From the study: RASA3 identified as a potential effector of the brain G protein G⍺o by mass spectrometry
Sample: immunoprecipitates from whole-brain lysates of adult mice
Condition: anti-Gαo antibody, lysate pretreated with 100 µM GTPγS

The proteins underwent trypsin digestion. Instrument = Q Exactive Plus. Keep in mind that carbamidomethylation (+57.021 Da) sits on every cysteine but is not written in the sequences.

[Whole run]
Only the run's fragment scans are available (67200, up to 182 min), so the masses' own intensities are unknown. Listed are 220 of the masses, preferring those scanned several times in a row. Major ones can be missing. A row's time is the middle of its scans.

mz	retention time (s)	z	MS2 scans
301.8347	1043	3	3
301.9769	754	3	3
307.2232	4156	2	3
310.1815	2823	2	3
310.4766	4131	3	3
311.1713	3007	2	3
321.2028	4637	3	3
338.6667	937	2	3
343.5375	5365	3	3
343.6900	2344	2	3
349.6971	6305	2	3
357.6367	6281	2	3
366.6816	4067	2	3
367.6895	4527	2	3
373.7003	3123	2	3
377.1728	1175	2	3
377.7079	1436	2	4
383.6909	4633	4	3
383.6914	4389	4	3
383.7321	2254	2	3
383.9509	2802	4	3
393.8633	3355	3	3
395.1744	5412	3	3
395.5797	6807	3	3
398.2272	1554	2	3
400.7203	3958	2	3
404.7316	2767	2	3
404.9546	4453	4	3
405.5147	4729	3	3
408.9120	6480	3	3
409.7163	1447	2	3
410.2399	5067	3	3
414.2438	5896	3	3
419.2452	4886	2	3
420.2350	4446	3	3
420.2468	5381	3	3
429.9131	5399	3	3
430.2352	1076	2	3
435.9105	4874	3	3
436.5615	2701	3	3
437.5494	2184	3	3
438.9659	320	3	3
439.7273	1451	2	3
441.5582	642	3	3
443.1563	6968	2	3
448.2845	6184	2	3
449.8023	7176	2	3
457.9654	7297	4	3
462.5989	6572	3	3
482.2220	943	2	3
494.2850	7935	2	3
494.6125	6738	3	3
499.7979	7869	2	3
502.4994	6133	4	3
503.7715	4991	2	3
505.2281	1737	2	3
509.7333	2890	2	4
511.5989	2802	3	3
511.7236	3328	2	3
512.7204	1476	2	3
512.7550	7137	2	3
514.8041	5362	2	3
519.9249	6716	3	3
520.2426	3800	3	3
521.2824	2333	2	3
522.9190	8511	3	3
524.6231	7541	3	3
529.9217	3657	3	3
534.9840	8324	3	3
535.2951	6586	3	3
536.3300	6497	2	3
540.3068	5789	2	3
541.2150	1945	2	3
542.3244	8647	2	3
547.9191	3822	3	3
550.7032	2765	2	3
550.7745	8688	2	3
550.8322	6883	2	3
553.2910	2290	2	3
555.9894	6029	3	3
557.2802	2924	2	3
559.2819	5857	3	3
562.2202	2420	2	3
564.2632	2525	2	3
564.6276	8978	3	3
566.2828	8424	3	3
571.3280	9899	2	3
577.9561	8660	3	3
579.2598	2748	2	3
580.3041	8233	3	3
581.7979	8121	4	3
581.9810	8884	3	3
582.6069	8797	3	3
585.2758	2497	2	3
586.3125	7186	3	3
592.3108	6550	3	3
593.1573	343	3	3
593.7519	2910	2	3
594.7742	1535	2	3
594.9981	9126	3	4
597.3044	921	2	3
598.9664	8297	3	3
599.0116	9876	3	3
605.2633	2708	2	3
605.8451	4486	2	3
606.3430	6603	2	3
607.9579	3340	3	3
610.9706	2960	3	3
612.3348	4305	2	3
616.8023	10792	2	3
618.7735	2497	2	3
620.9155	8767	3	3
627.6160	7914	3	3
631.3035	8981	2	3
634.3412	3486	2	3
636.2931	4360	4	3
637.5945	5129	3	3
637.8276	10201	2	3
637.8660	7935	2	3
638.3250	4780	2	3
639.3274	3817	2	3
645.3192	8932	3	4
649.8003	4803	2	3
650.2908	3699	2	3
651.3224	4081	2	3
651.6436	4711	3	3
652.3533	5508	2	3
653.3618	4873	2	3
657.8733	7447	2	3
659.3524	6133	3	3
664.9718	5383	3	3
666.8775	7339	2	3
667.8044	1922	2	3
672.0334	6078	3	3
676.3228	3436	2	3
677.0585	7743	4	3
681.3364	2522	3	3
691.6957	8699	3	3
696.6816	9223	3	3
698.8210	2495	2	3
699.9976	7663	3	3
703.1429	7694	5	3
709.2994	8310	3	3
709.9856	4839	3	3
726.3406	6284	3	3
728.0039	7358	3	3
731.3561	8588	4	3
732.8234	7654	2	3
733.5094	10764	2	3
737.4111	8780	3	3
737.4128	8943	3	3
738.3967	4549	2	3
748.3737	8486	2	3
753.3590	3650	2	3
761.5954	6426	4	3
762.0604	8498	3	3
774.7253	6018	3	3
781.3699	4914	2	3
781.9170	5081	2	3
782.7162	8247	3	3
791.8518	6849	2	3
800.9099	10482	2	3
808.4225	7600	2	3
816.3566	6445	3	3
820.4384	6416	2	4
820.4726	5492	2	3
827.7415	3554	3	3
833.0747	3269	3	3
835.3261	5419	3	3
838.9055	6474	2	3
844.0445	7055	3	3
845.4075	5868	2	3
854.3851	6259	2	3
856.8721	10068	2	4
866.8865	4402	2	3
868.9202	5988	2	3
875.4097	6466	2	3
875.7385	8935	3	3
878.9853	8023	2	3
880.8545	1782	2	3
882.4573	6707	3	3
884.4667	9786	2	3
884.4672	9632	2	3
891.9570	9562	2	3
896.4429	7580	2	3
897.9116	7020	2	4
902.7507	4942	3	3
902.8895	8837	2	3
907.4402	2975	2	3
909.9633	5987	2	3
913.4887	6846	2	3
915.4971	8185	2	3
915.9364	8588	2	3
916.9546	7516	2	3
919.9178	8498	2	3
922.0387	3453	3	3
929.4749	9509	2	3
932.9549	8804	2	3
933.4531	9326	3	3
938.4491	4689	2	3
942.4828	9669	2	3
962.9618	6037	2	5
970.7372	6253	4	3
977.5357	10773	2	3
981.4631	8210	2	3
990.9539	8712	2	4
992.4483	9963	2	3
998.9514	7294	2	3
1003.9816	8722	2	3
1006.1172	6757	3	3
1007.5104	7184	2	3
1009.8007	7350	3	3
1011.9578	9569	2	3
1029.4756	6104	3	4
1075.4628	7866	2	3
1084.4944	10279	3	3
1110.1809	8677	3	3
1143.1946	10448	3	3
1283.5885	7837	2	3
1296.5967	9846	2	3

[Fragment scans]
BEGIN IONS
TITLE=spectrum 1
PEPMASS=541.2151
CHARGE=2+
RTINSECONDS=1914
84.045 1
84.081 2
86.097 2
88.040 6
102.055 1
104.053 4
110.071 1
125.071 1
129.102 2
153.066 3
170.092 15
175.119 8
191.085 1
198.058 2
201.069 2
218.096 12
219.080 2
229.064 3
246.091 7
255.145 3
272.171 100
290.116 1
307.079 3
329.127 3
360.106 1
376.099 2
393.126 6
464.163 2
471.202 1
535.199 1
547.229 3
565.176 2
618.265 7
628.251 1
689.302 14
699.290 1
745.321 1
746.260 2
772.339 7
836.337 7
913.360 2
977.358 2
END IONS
Assigned peaks: 175.119 [y1 +R], 272.171 [y2 +P], 547.229 [y4 +CD], 618.265 [y5 +A], 689.302 [y6 +A], 836.337 [y7 +M[Oxidation]], 246.091 [b2 +NM], 393.126 [b3 +M[Oxidation]], 464.163 [b4 +A], 535.199 [b5 +A], 255.145 [y2-NH3], 772.339 [y7-CH4SO], 229.064 [b2-NH3], 329.127 [b3-CH4SO], 376.099 [b3-NH3], 471.202 [b5-CH4SO], 746.260 [b7-CH4SO], 218.096 [a2], 191.085 [internal M[Oxidation]A-CO], 219.080 [internal M[Oxidation]A], 290.116 [internal M[Oxidation]AA], 88.040 [imm(D)], 104.053 [imm(M)]
Possible sequences:
* NMM[Oxidation]AACDPR: 0.99

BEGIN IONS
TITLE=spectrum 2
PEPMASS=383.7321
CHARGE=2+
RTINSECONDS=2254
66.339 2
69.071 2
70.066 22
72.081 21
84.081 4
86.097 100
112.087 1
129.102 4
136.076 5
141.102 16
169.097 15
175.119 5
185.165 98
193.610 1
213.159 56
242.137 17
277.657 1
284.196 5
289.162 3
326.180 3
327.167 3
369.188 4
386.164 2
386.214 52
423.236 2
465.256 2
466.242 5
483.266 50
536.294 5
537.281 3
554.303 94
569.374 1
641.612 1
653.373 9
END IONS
Assigned peaks: 175.119 [y1 +R], 289.162 [y3 +GG], 386.214 [y4 +P], 193.610 [y4^2+], 483.266 [y5 +P], 242.137 [y5^2+], 554.303 [y6 +A], 277.657 [y6^2+], 653.373 [y7 +V], 213.159 [b2 +IV], 284.196 [b3 +A], 369.188 [y4-NH3], 466.242 [y5-NH3], 537.281 [y6-NH3], 185.165 [a2], 141.102 [internal AP-CO], 169.097 [internal AP], 70.066 [imm(P)], 72.081 [imm(V)], 86.097 [imm(L/I)], 112.087 [imm(R-NH3)]
Possible sequences:
* IVAPPGGR: 0.99

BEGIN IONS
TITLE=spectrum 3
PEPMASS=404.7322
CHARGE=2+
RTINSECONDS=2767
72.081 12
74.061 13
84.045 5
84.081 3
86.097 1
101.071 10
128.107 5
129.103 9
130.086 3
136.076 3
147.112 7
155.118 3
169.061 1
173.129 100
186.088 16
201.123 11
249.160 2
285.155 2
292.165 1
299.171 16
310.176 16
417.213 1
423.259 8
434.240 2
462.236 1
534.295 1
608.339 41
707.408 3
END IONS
Assigned peaks: 147.112 [y1 +K], 310.176 [y2 +Y], 423.259 [y3 +L], 608.339 [y5 +GQ], 707.408 [y6 +V], 201.123 [b2 +TV], 129.103 [y1-H2O], 130.086 [y1-NH3], 292.165 [y2-H2O], 534.295 [y4-NH3], 74.061 [a1], 173.129 [a2], 186.088 [internal GQ], 285.155 [internal VGQ], 299.171 [internal GQL], 462.236 [internal GQLY], 72.081 [imm(V)], 84.045 [imm(Q-NH3)], 84.081 [imm(K-NH3)], 86.097 [imm(L/I)], 101.071 [imm(Q)], 136.076 [imm(Y)]
Possible sequences:
* TVGQLYK: 0.99

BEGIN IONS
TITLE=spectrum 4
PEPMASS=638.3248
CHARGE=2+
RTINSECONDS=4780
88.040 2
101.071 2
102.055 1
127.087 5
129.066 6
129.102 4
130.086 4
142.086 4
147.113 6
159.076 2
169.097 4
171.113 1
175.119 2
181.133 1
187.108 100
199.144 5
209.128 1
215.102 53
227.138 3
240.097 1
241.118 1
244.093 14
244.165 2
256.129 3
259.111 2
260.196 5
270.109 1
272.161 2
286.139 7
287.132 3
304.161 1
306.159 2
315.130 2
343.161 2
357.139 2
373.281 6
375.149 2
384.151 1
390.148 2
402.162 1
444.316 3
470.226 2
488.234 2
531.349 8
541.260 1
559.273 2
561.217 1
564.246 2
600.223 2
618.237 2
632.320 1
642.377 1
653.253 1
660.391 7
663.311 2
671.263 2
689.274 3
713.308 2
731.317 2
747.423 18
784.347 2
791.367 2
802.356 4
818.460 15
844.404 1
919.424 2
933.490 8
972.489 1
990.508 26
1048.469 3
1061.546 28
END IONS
Assigned peaks: 147.113 [y1 +K], 260.196 [y2 +L], 373.281 [y3 +L], 444.316 [y4 +A], 531.349 [y5 +S], 660.391 [y6 +E], 747.423 [y7 +S], 818.460 [y8 +A], 933.490 [y9 +D], 990.508 [y10 +G], 1061.546 [y11 +A], 215.102 [b2 +DV], 286.139 [b3 +A], 343.161 [b4 +G], 129.102 [y1-H2O], 130.086 [y1-NH3], 642.377 [y6-H2O], 88.040 [a1], 187.108 [a2], 101.071 [internal AG-CO], 129.066 [internal AG], 159.076 [internal AS], 171.113 [internal VA], 244.093 [internal AGD], 272.161 [internal SAL], 315.130 [internal AGDA], 375.149 [internal ASES], 102.055 [imm(E)]
Possible sequences:
* DVAGDASESALLK: 0.99

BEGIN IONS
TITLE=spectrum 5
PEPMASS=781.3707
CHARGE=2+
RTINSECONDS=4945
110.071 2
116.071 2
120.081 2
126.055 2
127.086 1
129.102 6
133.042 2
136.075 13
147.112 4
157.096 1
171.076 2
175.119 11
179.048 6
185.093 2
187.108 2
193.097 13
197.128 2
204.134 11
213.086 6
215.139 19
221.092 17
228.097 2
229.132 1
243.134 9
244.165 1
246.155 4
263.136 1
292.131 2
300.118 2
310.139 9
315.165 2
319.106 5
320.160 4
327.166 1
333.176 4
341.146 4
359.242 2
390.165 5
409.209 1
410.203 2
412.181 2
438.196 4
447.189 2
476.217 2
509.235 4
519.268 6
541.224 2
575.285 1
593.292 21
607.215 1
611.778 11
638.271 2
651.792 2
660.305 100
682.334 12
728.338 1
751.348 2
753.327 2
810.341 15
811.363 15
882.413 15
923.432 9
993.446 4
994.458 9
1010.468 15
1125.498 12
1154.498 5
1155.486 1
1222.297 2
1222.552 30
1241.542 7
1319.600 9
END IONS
Assigned peaks: 175.119 [y1 +R], 246.155 [y2 +A], 359.242 [y3 +I], 519.268 [y4 +C], 682.334 [y5 +Y], 811.363 [y6 +E], 882.413 [y7 +A], 1010.468 [y8 +Q], 1125.498 [y9 +D], 1222.552 [y10 +P], 611.778 [y10^2+], 1319.600 [y11 +P], 660.305 [y11^2+], 243.134 [b2 +EL], 229.132 [y2-NH3], 993.446 [y8-NH3], 651.792 [y11-NH3^2+], 215.139 [a2], 185.093 [internal PD-CO], 213.086 [internal PD], 310.139 [internal PPD], 341.146 [internal PDQ], 412.181 [internal PDQA], 438.196 [internal PPDQ], 509.235 [internal PPDQA], 541.224 [internal PDQAE], 133.042 [imm(C(cam))], 136.075 [imm(Y)]
Possible sequences:
* ELPPDQAEYCIAR: 0.99

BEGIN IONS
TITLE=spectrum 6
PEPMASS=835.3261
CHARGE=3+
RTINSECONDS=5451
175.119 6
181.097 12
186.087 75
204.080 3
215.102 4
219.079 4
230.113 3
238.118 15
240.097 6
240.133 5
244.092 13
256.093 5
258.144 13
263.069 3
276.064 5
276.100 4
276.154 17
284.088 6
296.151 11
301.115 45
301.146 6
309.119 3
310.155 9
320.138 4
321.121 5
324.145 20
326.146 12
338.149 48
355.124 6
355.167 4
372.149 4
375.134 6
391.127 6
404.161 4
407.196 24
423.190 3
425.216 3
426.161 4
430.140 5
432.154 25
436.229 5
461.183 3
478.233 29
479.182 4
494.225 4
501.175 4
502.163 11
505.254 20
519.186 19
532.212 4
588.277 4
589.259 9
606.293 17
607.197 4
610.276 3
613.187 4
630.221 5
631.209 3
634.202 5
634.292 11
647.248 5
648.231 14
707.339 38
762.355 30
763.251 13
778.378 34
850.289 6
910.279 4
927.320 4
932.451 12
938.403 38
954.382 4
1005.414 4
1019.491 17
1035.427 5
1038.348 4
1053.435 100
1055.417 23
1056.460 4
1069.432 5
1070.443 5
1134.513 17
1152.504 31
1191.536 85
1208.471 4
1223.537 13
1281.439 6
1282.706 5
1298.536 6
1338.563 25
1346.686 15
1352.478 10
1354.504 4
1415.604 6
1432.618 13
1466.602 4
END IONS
Assigned peaks: 276.154 [y2 +EK], 407.196 [y3 +M], 478.233 [y4 +A], 606.293 [y5 +Q], 707.339 [y6 +T], 778.378 [y7 +A], 938.403 [y8 +C], 1053.435 [y9 +D], 1152.504 [y10 +V], 1223.537 [y11 +A], 1338.563 [y12 +D], 186.087 [b2 +NA], 301.115 [b3 +D], 432.154 [b4 +M], 519.186 [b5 +S], 648.231 [b6 +E], 763.251 [b7 +D], 910.279 [b8 +M[Oxidation]], 1038.348 [b9 +Q], 1281.439 [b11 +QD], 1352.478 [b12 +A], 258.144 [y2-H2O], 588.277 [y5-H2O], 589.259 [y5-NH3], 1035.427 [y9-H2O], 284.088 [b3-NH3], 501.175 [b5-H2O], 502.163 [b5-NH3], 630.221 [b6-H2O], 631.209 [b6-NH3], 404.161 [a4], 215.102 [internal VD], 219.079 [internal MS], 230.113 [internal TQ], 244.092 [internal QD], 263.069 [internal DM[Oxidation]], 276.064 [internal DC], 276.100 [internal M[Oxidation]Q], 372.149 [internal QQD], 375.134 [internal VDC], 391.127 [internal DM[Oxidation]Q], 461.183 [internal CATQ]
Possible sequences:
* NADMSEDM[Oxidation]QQDAVDCATQAMEK: 0.99

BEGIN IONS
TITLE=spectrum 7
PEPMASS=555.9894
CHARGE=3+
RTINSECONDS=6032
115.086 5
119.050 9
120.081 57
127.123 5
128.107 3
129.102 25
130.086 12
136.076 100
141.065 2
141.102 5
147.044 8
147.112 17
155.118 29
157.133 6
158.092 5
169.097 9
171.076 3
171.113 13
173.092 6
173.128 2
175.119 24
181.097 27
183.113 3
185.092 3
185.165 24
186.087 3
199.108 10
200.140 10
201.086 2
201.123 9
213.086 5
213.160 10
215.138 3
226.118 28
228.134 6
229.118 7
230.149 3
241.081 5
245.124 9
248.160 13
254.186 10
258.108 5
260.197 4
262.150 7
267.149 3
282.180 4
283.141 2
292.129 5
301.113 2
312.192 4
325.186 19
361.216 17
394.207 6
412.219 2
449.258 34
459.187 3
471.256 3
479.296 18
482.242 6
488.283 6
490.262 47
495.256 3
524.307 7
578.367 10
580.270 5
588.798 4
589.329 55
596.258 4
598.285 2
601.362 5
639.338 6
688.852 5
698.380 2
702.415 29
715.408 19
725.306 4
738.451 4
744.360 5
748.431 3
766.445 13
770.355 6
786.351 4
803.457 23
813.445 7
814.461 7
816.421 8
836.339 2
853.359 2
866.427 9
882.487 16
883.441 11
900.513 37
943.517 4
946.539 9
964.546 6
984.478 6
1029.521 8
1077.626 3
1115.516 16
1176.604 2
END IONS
Assigned peaks: 175.119 [y1 +R], 262.150 [y2 +S], 361.216 [y3 +V], 490.262 [y4 +E], 589.329 [y5 +V], 702.415 [y6 +L], 803.457 [y7 +T], 900.513 [y8 +P], 155.118 [b1 +[Delta:H(2)C(2)]-K], 254.186 [b2 +V], 479.296 [b4 +PQ], 578.367 [b5 +V], 766.445 [b7 +ST], 964.546 [b9 +PT], 1077.626 [b10 +L], 158.092 [y1-NH3], 245.124 [y2-NH3], 698.380 [y13-NH3^2+], 748.431 [b7-H2O], 946.539 [b9-H2O], 127.123 [a1], 738.451 [a7], 312.192 [internal PTL], 325.186 [internal VPQ], 412.219 [internal PQVS]
Possible sequences:
* [Delta:H(2)C(2)]-KVPQVSTPTLVEVSR: 0.80

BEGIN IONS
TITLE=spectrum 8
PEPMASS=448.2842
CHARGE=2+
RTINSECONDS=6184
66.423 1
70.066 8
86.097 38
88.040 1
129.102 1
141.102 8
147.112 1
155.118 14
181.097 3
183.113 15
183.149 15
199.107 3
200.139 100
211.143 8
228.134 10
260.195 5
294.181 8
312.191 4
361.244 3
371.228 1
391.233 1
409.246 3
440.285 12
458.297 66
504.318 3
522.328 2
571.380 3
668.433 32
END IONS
Assigned peaks: 147.112 [y1 +K], 260.195 [y2 +L], 361.244 [y3 +T], 458.297 [y4 +P], 571.380 [y5 +I], 668.433 [y6 +P], 228.134 [b2 +NI], 129.102 [y1-H2O], 440.285 [y4-H2O], 200.139 [a2], 181.097 [internal PT-H2O], 183.149 [internal IP-CO], 199.107 [internal PT], 211.143 [internal IP], 294.181 [internal IPT-H2O], 312.191 [internal IPT], 409.246 [internal PIPT], 522.328 [internal PIPTL], 70.066 [imm(P)], 86.097 [imm(L/I)]
Possible sequences:
* NIPIPTLK: 0.99

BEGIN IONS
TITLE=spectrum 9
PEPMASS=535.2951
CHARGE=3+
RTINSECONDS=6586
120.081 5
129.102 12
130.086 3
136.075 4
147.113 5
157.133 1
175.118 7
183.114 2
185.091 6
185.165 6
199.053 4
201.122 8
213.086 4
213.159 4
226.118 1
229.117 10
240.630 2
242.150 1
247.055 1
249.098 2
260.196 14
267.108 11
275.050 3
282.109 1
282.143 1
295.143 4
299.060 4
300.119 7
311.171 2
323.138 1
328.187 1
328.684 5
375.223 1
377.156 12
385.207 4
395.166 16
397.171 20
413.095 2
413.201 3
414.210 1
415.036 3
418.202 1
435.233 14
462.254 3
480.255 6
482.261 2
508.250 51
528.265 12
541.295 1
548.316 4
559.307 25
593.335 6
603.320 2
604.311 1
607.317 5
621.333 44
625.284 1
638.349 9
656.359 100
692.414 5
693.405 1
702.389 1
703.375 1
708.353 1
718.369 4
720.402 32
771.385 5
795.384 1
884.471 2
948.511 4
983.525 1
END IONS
Assigned peaks: 147.113 [y1 +K], 260.196 [y2 +L], 375.223 [y3 +D], 462.254 [y4 +S], 559.307 [y5 +P], 656.359 [y6 +P], 328.684 [y6^2+], 771.385 [y7 +D], 884.471 [y8 +L], 267.108 [b2 +HE], 395.166 [b3 +Q], 508.250 [b4 +I], 621.333 [b5 +L], 311.171 [b5^2+], 720.402 [b6 +V], 948.511 [b8 +LD], 129.102 [y1-H2O], 130.086 [y1-NH3], 541.295 [y5-H2O], 638.349 [y6-H2O], 249.098 [b2-H2O], 377.156 [b3-H2O], 603.320 [b5-H2O], 604.311 [b5-NH3], 702.389 [b6-H2O], 703.375 [b6-NH3], 480.255 [a4], 593.335 [a5], 185.091 [internal PS], 185.165 [internal LV-CO], 201.122 [internal LD-CO], 213.086 [internal DP], 213.159 [internal LV], 229.117 [internal LD], 242.150 [internal QI], 282.109 [internal PSD-H2O], 282.143 [internal PPS], 300.119 [internal PSD], 328.187 [internal VLD], 397.171 [internal DPPS], 413.201 [internal PSDL]
Possible sequences:
* HEQILVLDPPSDLK: 0.99

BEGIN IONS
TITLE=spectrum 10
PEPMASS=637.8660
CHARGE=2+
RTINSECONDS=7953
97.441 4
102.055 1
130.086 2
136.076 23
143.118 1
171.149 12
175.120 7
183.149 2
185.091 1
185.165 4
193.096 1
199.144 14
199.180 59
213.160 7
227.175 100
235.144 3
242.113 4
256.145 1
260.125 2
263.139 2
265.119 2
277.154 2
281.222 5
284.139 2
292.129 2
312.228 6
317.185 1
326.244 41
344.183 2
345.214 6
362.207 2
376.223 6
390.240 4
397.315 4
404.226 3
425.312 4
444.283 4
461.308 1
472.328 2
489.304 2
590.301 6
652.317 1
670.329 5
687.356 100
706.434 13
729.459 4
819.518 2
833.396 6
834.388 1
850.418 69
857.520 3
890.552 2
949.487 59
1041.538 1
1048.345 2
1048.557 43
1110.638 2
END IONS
Assigned peaks: 175.120 [y1 +R], 404.226 [y3 +TQ], 590.301 [y4 +W], 687.356 [y5 +P], 344.183 [y5^2+], 850.418 [y6 +Y], 949.487 [y7 +V], 1048.557 [y8 +V], 227.175 [b2 +LL], 326.244 [b3 +V], 425.312 [b4 +V], 670.329 [y5-NH3], 833.396 [y6-NH3], 199.180 [a2], 397.315 [a4], 171.149 [internal VV-CO], 185.165 [internal LV-CO], 199.144 [internal VV], 213.160 [internal LV], 235.144 [internal VY-CO], 256.145 [internal PW-CO], 263.139 [internal VY], 284.139 [internal PW], 312.228 [internal LVV], 362.207 [internal VVY], 136.076 [imm(Y)]
Possible sequences:
* LLVVYPWTQR: 0.99
Probably co-isolated: TTGIVMDSGDGVTHTVPIYEGYALPHAILR (5+, m/z 637.53): 260.125 [b3], 706.434 [y6], 819.518 [y7], 890.552 [y8], 1110.638 [y10]

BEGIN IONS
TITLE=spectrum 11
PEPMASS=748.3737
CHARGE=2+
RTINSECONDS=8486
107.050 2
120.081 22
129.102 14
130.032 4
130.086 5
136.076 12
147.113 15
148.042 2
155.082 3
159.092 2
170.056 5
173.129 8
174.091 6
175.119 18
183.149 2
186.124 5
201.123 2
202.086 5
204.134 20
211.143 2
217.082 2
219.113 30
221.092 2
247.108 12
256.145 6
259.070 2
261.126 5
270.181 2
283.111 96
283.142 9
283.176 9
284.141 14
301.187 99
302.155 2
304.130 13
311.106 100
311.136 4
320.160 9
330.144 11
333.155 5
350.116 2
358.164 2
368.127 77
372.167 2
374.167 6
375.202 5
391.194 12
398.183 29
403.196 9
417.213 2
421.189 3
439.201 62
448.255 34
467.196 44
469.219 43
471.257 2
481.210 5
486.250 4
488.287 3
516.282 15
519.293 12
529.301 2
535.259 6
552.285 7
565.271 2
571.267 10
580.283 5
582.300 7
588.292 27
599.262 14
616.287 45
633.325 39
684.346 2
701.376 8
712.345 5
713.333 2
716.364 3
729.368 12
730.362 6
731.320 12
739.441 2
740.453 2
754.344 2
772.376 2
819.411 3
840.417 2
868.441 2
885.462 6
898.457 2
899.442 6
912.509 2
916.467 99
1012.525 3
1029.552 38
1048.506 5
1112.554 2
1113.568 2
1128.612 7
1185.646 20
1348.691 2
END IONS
Assigned peaks: 147.113 [y1 +K], 204.134 [y2 +G], 301.187 [y3 +P], 448.255 [y4 +F], 519.293 [y5 +A], 819.411 [y7 +WN], 916.467 [y8 +P], 1029.552 [y9 +L], 1128.612 [y10 +V], 1185.646 [y11 +G], 311.106 [b2 +M[Oxidation]Y], 368.127 [b3 +G], 467.196 [b4 +V], 580.283 [b5 +L], 129.102 [y1-H2O], 130.086 [y1-NH3], 186.124 [y2-H2O], 283.176 [y3-H2O], 899.442 [y8-NH3], 1012.525 [y9-NH3], 247.108 [b2-CH4SO], 304.130 [b3-CH4SO], 350.116 [b3-H2O], 403.196 [b4-CH4SO], 516.282 [b5-CH4SO], 283.111 [a2], 439.201 [a4], 552.285 [a5], 155.082 [internal PG], 183.149 [internal LP-CO], 211.143 [internal LP], 219.113 [internal AF], 221.092 [internal YG], 256.145 [internal PW-CO], 270.181 [internal GVL], 284.141 [internal PW], 320.160 [internal YGV], 333.155 [internal NAF], 372.167 [internal WNA], 398.183 [internal PWN], 469.219 [internal PWNA], 616.287 [internal PWNAF], 120.081 [imm(F)], 136.076 [imm(Y)], 159.092 [imm(W)]
Possible sequences:
* M[Oxidation]YGVLPWNAFPGK: 0.99

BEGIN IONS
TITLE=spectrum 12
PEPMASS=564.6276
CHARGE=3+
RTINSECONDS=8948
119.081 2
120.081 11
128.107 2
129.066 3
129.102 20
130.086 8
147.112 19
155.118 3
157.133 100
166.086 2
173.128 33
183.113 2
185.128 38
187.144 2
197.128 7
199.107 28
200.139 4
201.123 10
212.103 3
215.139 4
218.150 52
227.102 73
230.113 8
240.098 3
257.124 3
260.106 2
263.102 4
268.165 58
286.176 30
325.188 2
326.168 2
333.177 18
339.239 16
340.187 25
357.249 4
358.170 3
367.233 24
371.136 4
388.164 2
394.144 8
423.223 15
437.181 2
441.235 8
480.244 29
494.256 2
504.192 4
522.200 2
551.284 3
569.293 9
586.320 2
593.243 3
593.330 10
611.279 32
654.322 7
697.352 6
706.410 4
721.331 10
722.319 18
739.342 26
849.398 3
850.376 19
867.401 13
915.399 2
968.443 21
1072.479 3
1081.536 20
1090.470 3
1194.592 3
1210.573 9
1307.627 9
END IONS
Assigned peaks: 147.112 [y1 +K], 218.150 [y2 +A], 333.177 [y3 +D], 480.244 [y4 +F], 611.279 [y5 +M], 739.342 [y6 +Q], 867.401 [y7 +Q], 968.443 [y8 +T], 1081.536 [y9 +L], 1210.573 [y10 +E], 1307.627 [y11 +P], 654.322 [y11^2+], 185.128 [b2 +AL], 286.176 [b3 +T], 129.102 [y1-H2O], 130.086 [y1-NH3], 200.139 [y2-H2O], 201.123 [y2-NH3], 721.331 [y6-H2O], 722.319 [y6-NH3], 849.398 [y7-H2O], 850.376 [y7-NH3], 268.165 [b3-H2O], 367.233 [b4-H2O], 593.330 [b6-H2O], 706.410 [b7-H2O], 157.133 [a2], 187.144 [internal LT-CO], 197.128 [internal VP], 199.107 [internal PE-CO], 212.103 [internal TQ-H2O], 215.139 [internal LT], 227.102 [internal PE], 230.113 [internal TQ], 257.124 [internal QQ], 260.106 [internal QM], 263.102 [internal FD], 326.168 [internal VPE], 340.187 [internal PEL], 358.170 [internal TQQ], 388.164 [internal QQM], 394.144 [internal MFD], 441.235 [internal PELT], 522.200 [internal QMFD], 569.293 [internal PELTQ], 697.352 [internal PELTQQ], 120.081 [imm(F)]
Possible sequences:
* ALTVPELTQQMFDAK: 0.99

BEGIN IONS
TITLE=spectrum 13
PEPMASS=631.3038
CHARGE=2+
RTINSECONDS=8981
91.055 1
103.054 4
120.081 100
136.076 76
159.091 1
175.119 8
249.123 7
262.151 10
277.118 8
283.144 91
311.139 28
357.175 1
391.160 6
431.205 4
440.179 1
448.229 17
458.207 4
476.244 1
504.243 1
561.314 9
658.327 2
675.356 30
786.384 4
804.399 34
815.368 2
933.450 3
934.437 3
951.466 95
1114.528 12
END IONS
Assigned peaks: 175.119 [y1 +R], 262.151 [y2 +S], 448.229 [y3 +W], 561.314 [y4 +L], 675.356 [y5 +N], 804.399 [y6 +E], 951.466 [y7 +F], 1114.528 [y8 +Y], 311.139 [b2 +FY], 458.207 [b3 +F], 431.205 [y3-NH3], 658.327 [y5-NH3], 786.384 [y6-H2O], 933.450 [y7-H2O], 934.437 [y7-NH3], 283.144 [a2], 249.123 [internal FE-CO], 277.118 [internal FE], 357.175 [internal ENL], 391.160 [internal FEN], 440.179 [internal YFE], 504.243 [internal FENL], 120.081 [imm(F)], 136.076 [imm(Y)], 159.091 [imm(W)]
Possible sequences:
* FYFENLWSR: 0.99

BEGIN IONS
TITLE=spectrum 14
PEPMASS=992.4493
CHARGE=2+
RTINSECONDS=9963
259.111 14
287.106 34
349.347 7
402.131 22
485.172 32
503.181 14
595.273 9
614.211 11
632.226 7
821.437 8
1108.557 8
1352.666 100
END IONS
Assigned peaks: 595.273 [y5], 821.437 [y7 +LL], 1108.557 [y10 +SAE], 1352.666 [y12 +PF], 287.106 [b2 +[Delta:H(2)C(2)]-ME], 402.131 [b3 +D], 503.181 [b4 +T], 632.226 [b5 +E], 485.172 [b4-H2O], 614.211 [b5-H2O], 259.111 [a2]
Possible sequences:
* [Delta:H(2)C(2)]-MEDTEPFSAELLSAMMR: 0.40

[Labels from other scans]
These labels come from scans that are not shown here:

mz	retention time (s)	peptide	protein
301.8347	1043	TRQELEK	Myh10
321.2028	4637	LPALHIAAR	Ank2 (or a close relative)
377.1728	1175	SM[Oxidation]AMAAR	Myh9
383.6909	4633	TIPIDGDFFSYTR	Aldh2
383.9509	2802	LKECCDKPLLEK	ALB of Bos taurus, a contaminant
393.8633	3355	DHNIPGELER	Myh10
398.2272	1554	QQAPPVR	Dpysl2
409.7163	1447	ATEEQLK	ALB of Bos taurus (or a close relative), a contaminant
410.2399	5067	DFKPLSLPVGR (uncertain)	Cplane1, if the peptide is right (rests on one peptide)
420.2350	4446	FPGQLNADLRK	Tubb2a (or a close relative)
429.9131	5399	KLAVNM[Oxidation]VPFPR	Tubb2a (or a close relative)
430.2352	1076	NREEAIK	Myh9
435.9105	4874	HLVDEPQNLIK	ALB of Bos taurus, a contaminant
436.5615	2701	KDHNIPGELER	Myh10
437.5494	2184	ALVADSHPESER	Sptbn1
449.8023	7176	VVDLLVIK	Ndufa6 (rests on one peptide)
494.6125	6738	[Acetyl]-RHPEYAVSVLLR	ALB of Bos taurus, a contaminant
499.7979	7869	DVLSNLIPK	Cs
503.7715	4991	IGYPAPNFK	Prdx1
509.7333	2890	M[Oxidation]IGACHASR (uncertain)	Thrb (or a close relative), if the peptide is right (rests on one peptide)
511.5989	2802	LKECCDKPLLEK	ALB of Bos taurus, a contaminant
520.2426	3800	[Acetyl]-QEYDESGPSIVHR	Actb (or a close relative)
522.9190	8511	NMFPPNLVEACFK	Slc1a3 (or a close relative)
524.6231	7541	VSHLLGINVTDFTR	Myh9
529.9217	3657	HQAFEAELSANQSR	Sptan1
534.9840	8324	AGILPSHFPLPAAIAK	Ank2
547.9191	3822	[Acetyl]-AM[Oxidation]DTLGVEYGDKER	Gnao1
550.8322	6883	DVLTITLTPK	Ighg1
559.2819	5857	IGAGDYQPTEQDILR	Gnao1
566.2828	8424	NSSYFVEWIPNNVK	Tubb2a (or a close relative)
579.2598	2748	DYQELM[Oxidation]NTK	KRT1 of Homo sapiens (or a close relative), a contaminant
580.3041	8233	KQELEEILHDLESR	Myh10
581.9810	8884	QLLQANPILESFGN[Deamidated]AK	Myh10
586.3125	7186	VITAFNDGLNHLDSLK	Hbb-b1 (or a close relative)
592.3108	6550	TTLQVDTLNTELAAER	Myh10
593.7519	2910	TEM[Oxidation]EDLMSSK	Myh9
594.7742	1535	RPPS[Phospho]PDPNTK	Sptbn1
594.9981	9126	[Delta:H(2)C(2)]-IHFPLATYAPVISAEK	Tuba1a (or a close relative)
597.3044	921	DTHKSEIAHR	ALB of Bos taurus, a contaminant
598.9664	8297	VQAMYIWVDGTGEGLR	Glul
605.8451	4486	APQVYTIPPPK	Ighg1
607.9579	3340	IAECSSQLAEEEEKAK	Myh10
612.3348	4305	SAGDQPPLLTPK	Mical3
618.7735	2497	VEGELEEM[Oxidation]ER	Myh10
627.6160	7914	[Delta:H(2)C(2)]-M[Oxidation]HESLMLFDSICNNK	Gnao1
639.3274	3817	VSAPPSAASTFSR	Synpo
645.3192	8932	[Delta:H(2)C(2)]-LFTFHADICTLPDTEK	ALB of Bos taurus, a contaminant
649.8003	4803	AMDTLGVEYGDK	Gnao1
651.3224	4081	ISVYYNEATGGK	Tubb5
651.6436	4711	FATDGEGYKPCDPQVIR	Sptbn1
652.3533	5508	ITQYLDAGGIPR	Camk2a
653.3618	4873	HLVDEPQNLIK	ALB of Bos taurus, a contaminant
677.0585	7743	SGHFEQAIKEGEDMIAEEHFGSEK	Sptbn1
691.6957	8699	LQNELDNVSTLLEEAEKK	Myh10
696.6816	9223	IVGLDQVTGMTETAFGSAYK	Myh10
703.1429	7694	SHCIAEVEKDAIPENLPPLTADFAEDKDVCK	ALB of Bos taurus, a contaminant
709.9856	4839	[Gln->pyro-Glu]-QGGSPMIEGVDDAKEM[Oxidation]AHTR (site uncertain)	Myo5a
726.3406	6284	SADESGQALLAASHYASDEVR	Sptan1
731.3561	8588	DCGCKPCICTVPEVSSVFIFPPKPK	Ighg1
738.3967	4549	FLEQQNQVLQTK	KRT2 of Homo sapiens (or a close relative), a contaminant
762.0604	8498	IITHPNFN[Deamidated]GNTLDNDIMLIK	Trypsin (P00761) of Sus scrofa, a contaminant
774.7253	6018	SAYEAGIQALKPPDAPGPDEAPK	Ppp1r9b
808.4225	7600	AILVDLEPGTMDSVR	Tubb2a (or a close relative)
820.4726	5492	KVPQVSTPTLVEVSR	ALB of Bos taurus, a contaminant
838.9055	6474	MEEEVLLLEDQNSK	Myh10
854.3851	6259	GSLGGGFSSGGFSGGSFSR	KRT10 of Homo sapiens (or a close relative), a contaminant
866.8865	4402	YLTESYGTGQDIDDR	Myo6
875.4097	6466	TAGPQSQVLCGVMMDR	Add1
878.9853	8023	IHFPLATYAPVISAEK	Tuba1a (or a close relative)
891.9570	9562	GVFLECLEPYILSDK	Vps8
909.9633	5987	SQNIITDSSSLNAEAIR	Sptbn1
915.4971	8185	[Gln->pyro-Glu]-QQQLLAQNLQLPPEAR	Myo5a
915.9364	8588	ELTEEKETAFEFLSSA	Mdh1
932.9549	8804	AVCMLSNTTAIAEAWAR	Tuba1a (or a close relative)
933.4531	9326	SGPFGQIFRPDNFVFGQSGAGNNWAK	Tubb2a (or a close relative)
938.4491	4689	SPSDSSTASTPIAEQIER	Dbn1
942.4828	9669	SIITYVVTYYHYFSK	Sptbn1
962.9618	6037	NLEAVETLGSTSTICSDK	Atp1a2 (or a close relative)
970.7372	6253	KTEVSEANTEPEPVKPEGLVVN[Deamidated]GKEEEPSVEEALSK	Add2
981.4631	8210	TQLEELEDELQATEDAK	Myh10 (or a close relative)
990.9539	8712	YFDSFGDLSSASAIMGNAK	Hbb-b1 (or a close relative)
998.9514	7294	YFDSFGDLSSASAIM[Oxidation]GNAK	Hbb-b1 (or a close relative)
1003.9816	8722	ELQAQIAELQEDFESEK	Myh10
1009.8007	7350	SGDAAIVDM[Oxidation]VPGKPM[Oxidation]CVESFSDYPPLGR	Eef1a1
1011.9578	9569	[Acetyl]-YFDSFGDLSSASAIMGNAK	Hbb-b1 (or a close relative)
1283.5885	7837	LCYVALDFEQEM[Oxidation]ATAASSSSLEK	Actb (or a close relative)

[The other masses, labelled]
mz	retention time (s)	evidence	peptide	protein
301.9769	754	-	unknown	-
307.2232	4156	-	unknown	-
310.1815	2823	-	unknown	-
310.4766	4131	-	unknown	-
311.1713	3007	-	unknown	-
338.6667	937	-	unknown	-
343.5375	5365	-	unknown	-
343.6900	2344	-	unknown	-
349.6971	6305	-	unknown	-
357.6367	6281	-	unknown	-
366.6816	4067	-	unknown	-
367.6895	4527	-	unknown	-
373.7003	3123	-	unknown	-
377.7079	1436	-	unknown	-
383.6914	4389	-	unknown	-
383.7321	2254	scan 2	IVAPPGGR	Crmp1 (or a close relative)
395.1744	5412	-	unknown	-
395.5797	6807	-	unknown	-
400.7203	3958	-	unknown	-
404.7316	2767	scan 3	TVGQLYK	Myh10 (or a close relative)
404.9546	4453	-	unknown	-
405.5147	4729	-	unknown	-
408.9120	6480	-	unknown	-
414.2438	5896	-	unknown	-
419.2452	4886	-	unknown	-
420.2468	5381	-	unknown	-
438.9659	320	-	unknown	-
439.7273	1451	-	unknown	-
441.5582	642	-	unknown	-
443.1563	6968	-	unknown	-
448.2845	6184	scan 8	NIPIPTLK	Tmod2 (or a close relative)
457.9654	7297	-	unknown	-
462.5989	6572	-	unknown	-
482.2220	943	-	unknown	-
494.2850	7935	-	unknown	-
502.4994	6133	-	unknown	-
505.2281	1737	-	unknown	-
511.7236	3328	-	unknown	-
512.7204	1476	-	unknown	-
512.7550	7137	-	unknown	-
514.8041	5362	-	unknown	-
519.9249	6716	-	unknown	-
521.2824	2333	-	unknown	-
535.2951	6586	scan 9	HEQILVLDPPSDLK	Vapa
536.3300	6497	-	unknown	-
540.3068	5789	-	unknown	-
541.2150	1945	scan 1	NMM[Oxidation]AACDPR	Tubb2a (or a close relative)
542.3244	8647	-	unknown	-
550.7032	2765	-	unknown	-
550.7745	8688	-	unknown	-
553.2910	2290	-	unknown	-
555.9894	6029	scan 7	[Delta:H(2)C(2)]-KVPQVSTPTLVEVSR (uncertain)	ALB of Bos taurus, a contaminant, if the peptide is right
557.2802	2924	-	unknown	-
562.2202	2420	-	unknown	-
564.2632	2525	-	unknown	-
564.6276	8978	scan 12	ALTVPELTQQMFDAK	Tubb4b (or a close relative)
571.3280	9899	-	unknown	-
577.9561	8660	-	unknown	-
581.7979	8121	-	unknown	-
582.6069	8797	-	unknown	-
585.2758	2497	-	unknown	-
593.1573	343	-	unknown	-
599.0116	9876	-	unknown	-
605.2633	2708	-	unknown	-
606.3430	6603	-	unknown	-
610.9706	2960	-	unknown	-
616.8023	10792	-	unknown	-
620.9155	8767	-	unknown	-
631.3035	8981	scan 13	FYFENLWSR	Camk2a
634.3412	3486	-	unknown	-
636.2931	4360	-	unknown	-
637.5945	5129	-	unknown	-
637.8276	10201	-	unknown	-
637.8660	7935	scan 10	LLVVYPWTQR	Hbb-b2 (or a close relative)
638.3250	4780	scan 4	DVAGDASESALLK	Atp1a3
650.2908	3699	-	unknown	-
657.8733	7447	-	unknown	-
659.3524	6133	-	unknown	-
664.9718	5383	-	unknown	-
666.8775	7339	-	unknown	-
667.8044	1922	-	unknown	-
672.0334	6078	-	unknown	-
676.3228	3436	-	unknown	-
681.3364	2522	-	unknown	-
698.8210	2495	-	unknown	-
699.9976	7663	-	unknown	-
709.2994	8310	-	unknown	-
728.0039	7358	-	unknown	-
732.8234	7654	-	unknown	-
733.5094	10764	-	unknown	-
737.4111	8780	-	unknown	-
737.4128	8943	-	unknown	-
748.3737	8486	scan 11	M[Oxidation]YGVLPWNAFPGK	Plp1
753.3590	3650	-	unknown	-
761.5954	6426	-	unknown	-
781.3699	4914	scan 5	ELPPDQAEYCIAR	Actn1 (or a close relative)
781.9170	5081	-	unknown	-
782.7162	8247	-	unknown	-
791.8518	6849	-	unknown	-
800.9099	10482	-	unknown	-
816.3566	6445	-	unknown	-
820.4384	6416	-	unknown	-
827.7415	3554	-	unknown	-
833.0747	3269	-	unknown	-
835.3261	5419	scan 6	NADMSEDM[Oxidation]QQDAVDCATQAMEK	Dynll2
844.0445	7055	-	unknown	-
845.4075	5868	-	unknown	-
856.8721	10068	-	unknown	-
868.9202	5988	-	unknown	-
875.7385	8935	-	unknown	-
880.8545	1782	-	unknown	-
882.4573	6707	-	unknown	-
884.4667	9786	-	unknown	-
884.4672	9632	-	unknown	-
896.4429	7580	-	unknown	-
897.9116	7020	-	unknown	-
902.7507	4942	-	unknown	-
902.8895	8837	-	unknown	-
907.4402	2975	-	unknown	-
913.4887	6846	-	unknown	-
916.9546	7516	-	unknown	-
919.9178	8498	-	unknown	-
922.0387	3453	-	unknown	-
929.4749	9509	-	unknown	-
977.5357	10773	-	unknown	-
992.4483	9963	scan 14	[Delta:H(2)C(2)]-MEDTEPFSAELLSAMMR (only a guess)	Gnao1, if the peptide is right
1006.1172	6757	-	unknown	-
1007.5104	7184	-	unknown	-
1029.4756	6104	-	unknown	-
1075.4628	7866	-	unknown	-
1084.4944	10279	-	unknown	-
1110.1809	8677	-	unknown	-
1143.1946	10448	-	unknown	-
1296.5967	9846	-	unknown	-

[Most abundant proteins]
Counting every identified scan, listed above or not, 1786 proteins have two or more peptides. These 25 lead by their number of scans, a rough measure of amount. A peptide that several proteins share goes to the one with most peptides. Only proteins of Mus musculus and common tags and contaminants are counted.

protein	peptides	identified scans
Myosin-10 (Myh10, Q61879)	240	1083
Actin, cytoplasmic 1 (Actb, P60710)	77	798
Spectrin alpha chain, non-erythrocytic 1 (Sptan1, P16546)	238	648
Guanine nucleotide-binding protein G(o) subunit alpha (Gnao1, P18872)	75	622
Spectrin beta chain, non-erythrocytic 1 (Sptbn1, Q62261)	209	605
Albumin (ALB, P02769, Bos taurus), a common contaminant	95	600
Myosin-9 (Myh9, Q8VDD5)	175	530
Ankyrin-2 (Ank2, Q8C8R3)	207	440
Tubulin beta-2A chain (Tubb2a, Q7TMM9)	51	336
Unconventional myosin-Va (Myo5a, Q99104)	139	318
Tubulin alpha-1A chain (Tuba1a, P68369) (or a close relative)	40	303
Myosin phosphatase Rho-interacting protein (Mprip, Q5SWZ5)	148	241
Drebrin (Dbn1, Q9QXS6)	58	197
Myosin-14 (Myh14, Q6URW6)	105	168
Spectrin beta chain (Sptbn2, Q68FG2)	113	158
Sodium/potassium-transporting ATPase subunit alpha-2 (Atp1a2, Q6PIE5)	61	146
Unconventional myosin-XVIIIa (Myo18a, Q9JMH9)	102	139
Calcium/calmodulin-dependent protein kinase type II subunit beta (Camk2b, P28652)	37	133
Keratin, type II cytoskeletal 1 (KRT1, P04264, Homo sapiens), a common contaminant	43	132
Clathrin heavy chain 1 (Cltc, Q68FD5)	72	123
Glyceraldehyde-3-phosphate dehydrogenase (Gapdh, P16858)	32	118
Cytoplasmic dynein 1 heavy chain 1 (Dync1h1, Q9JHU4)	102	115
Heat shock cognate 71 kDa protein (Hspa8, P63017)	43	110
G protein-regulated inducer of neurite outgrowth 1 (Gprin1, Q3UNH4)	67	98
Keratin, type I cytoskeletal 10 (KRT10, P13645, Homo sapiens), a common contaminant	35	98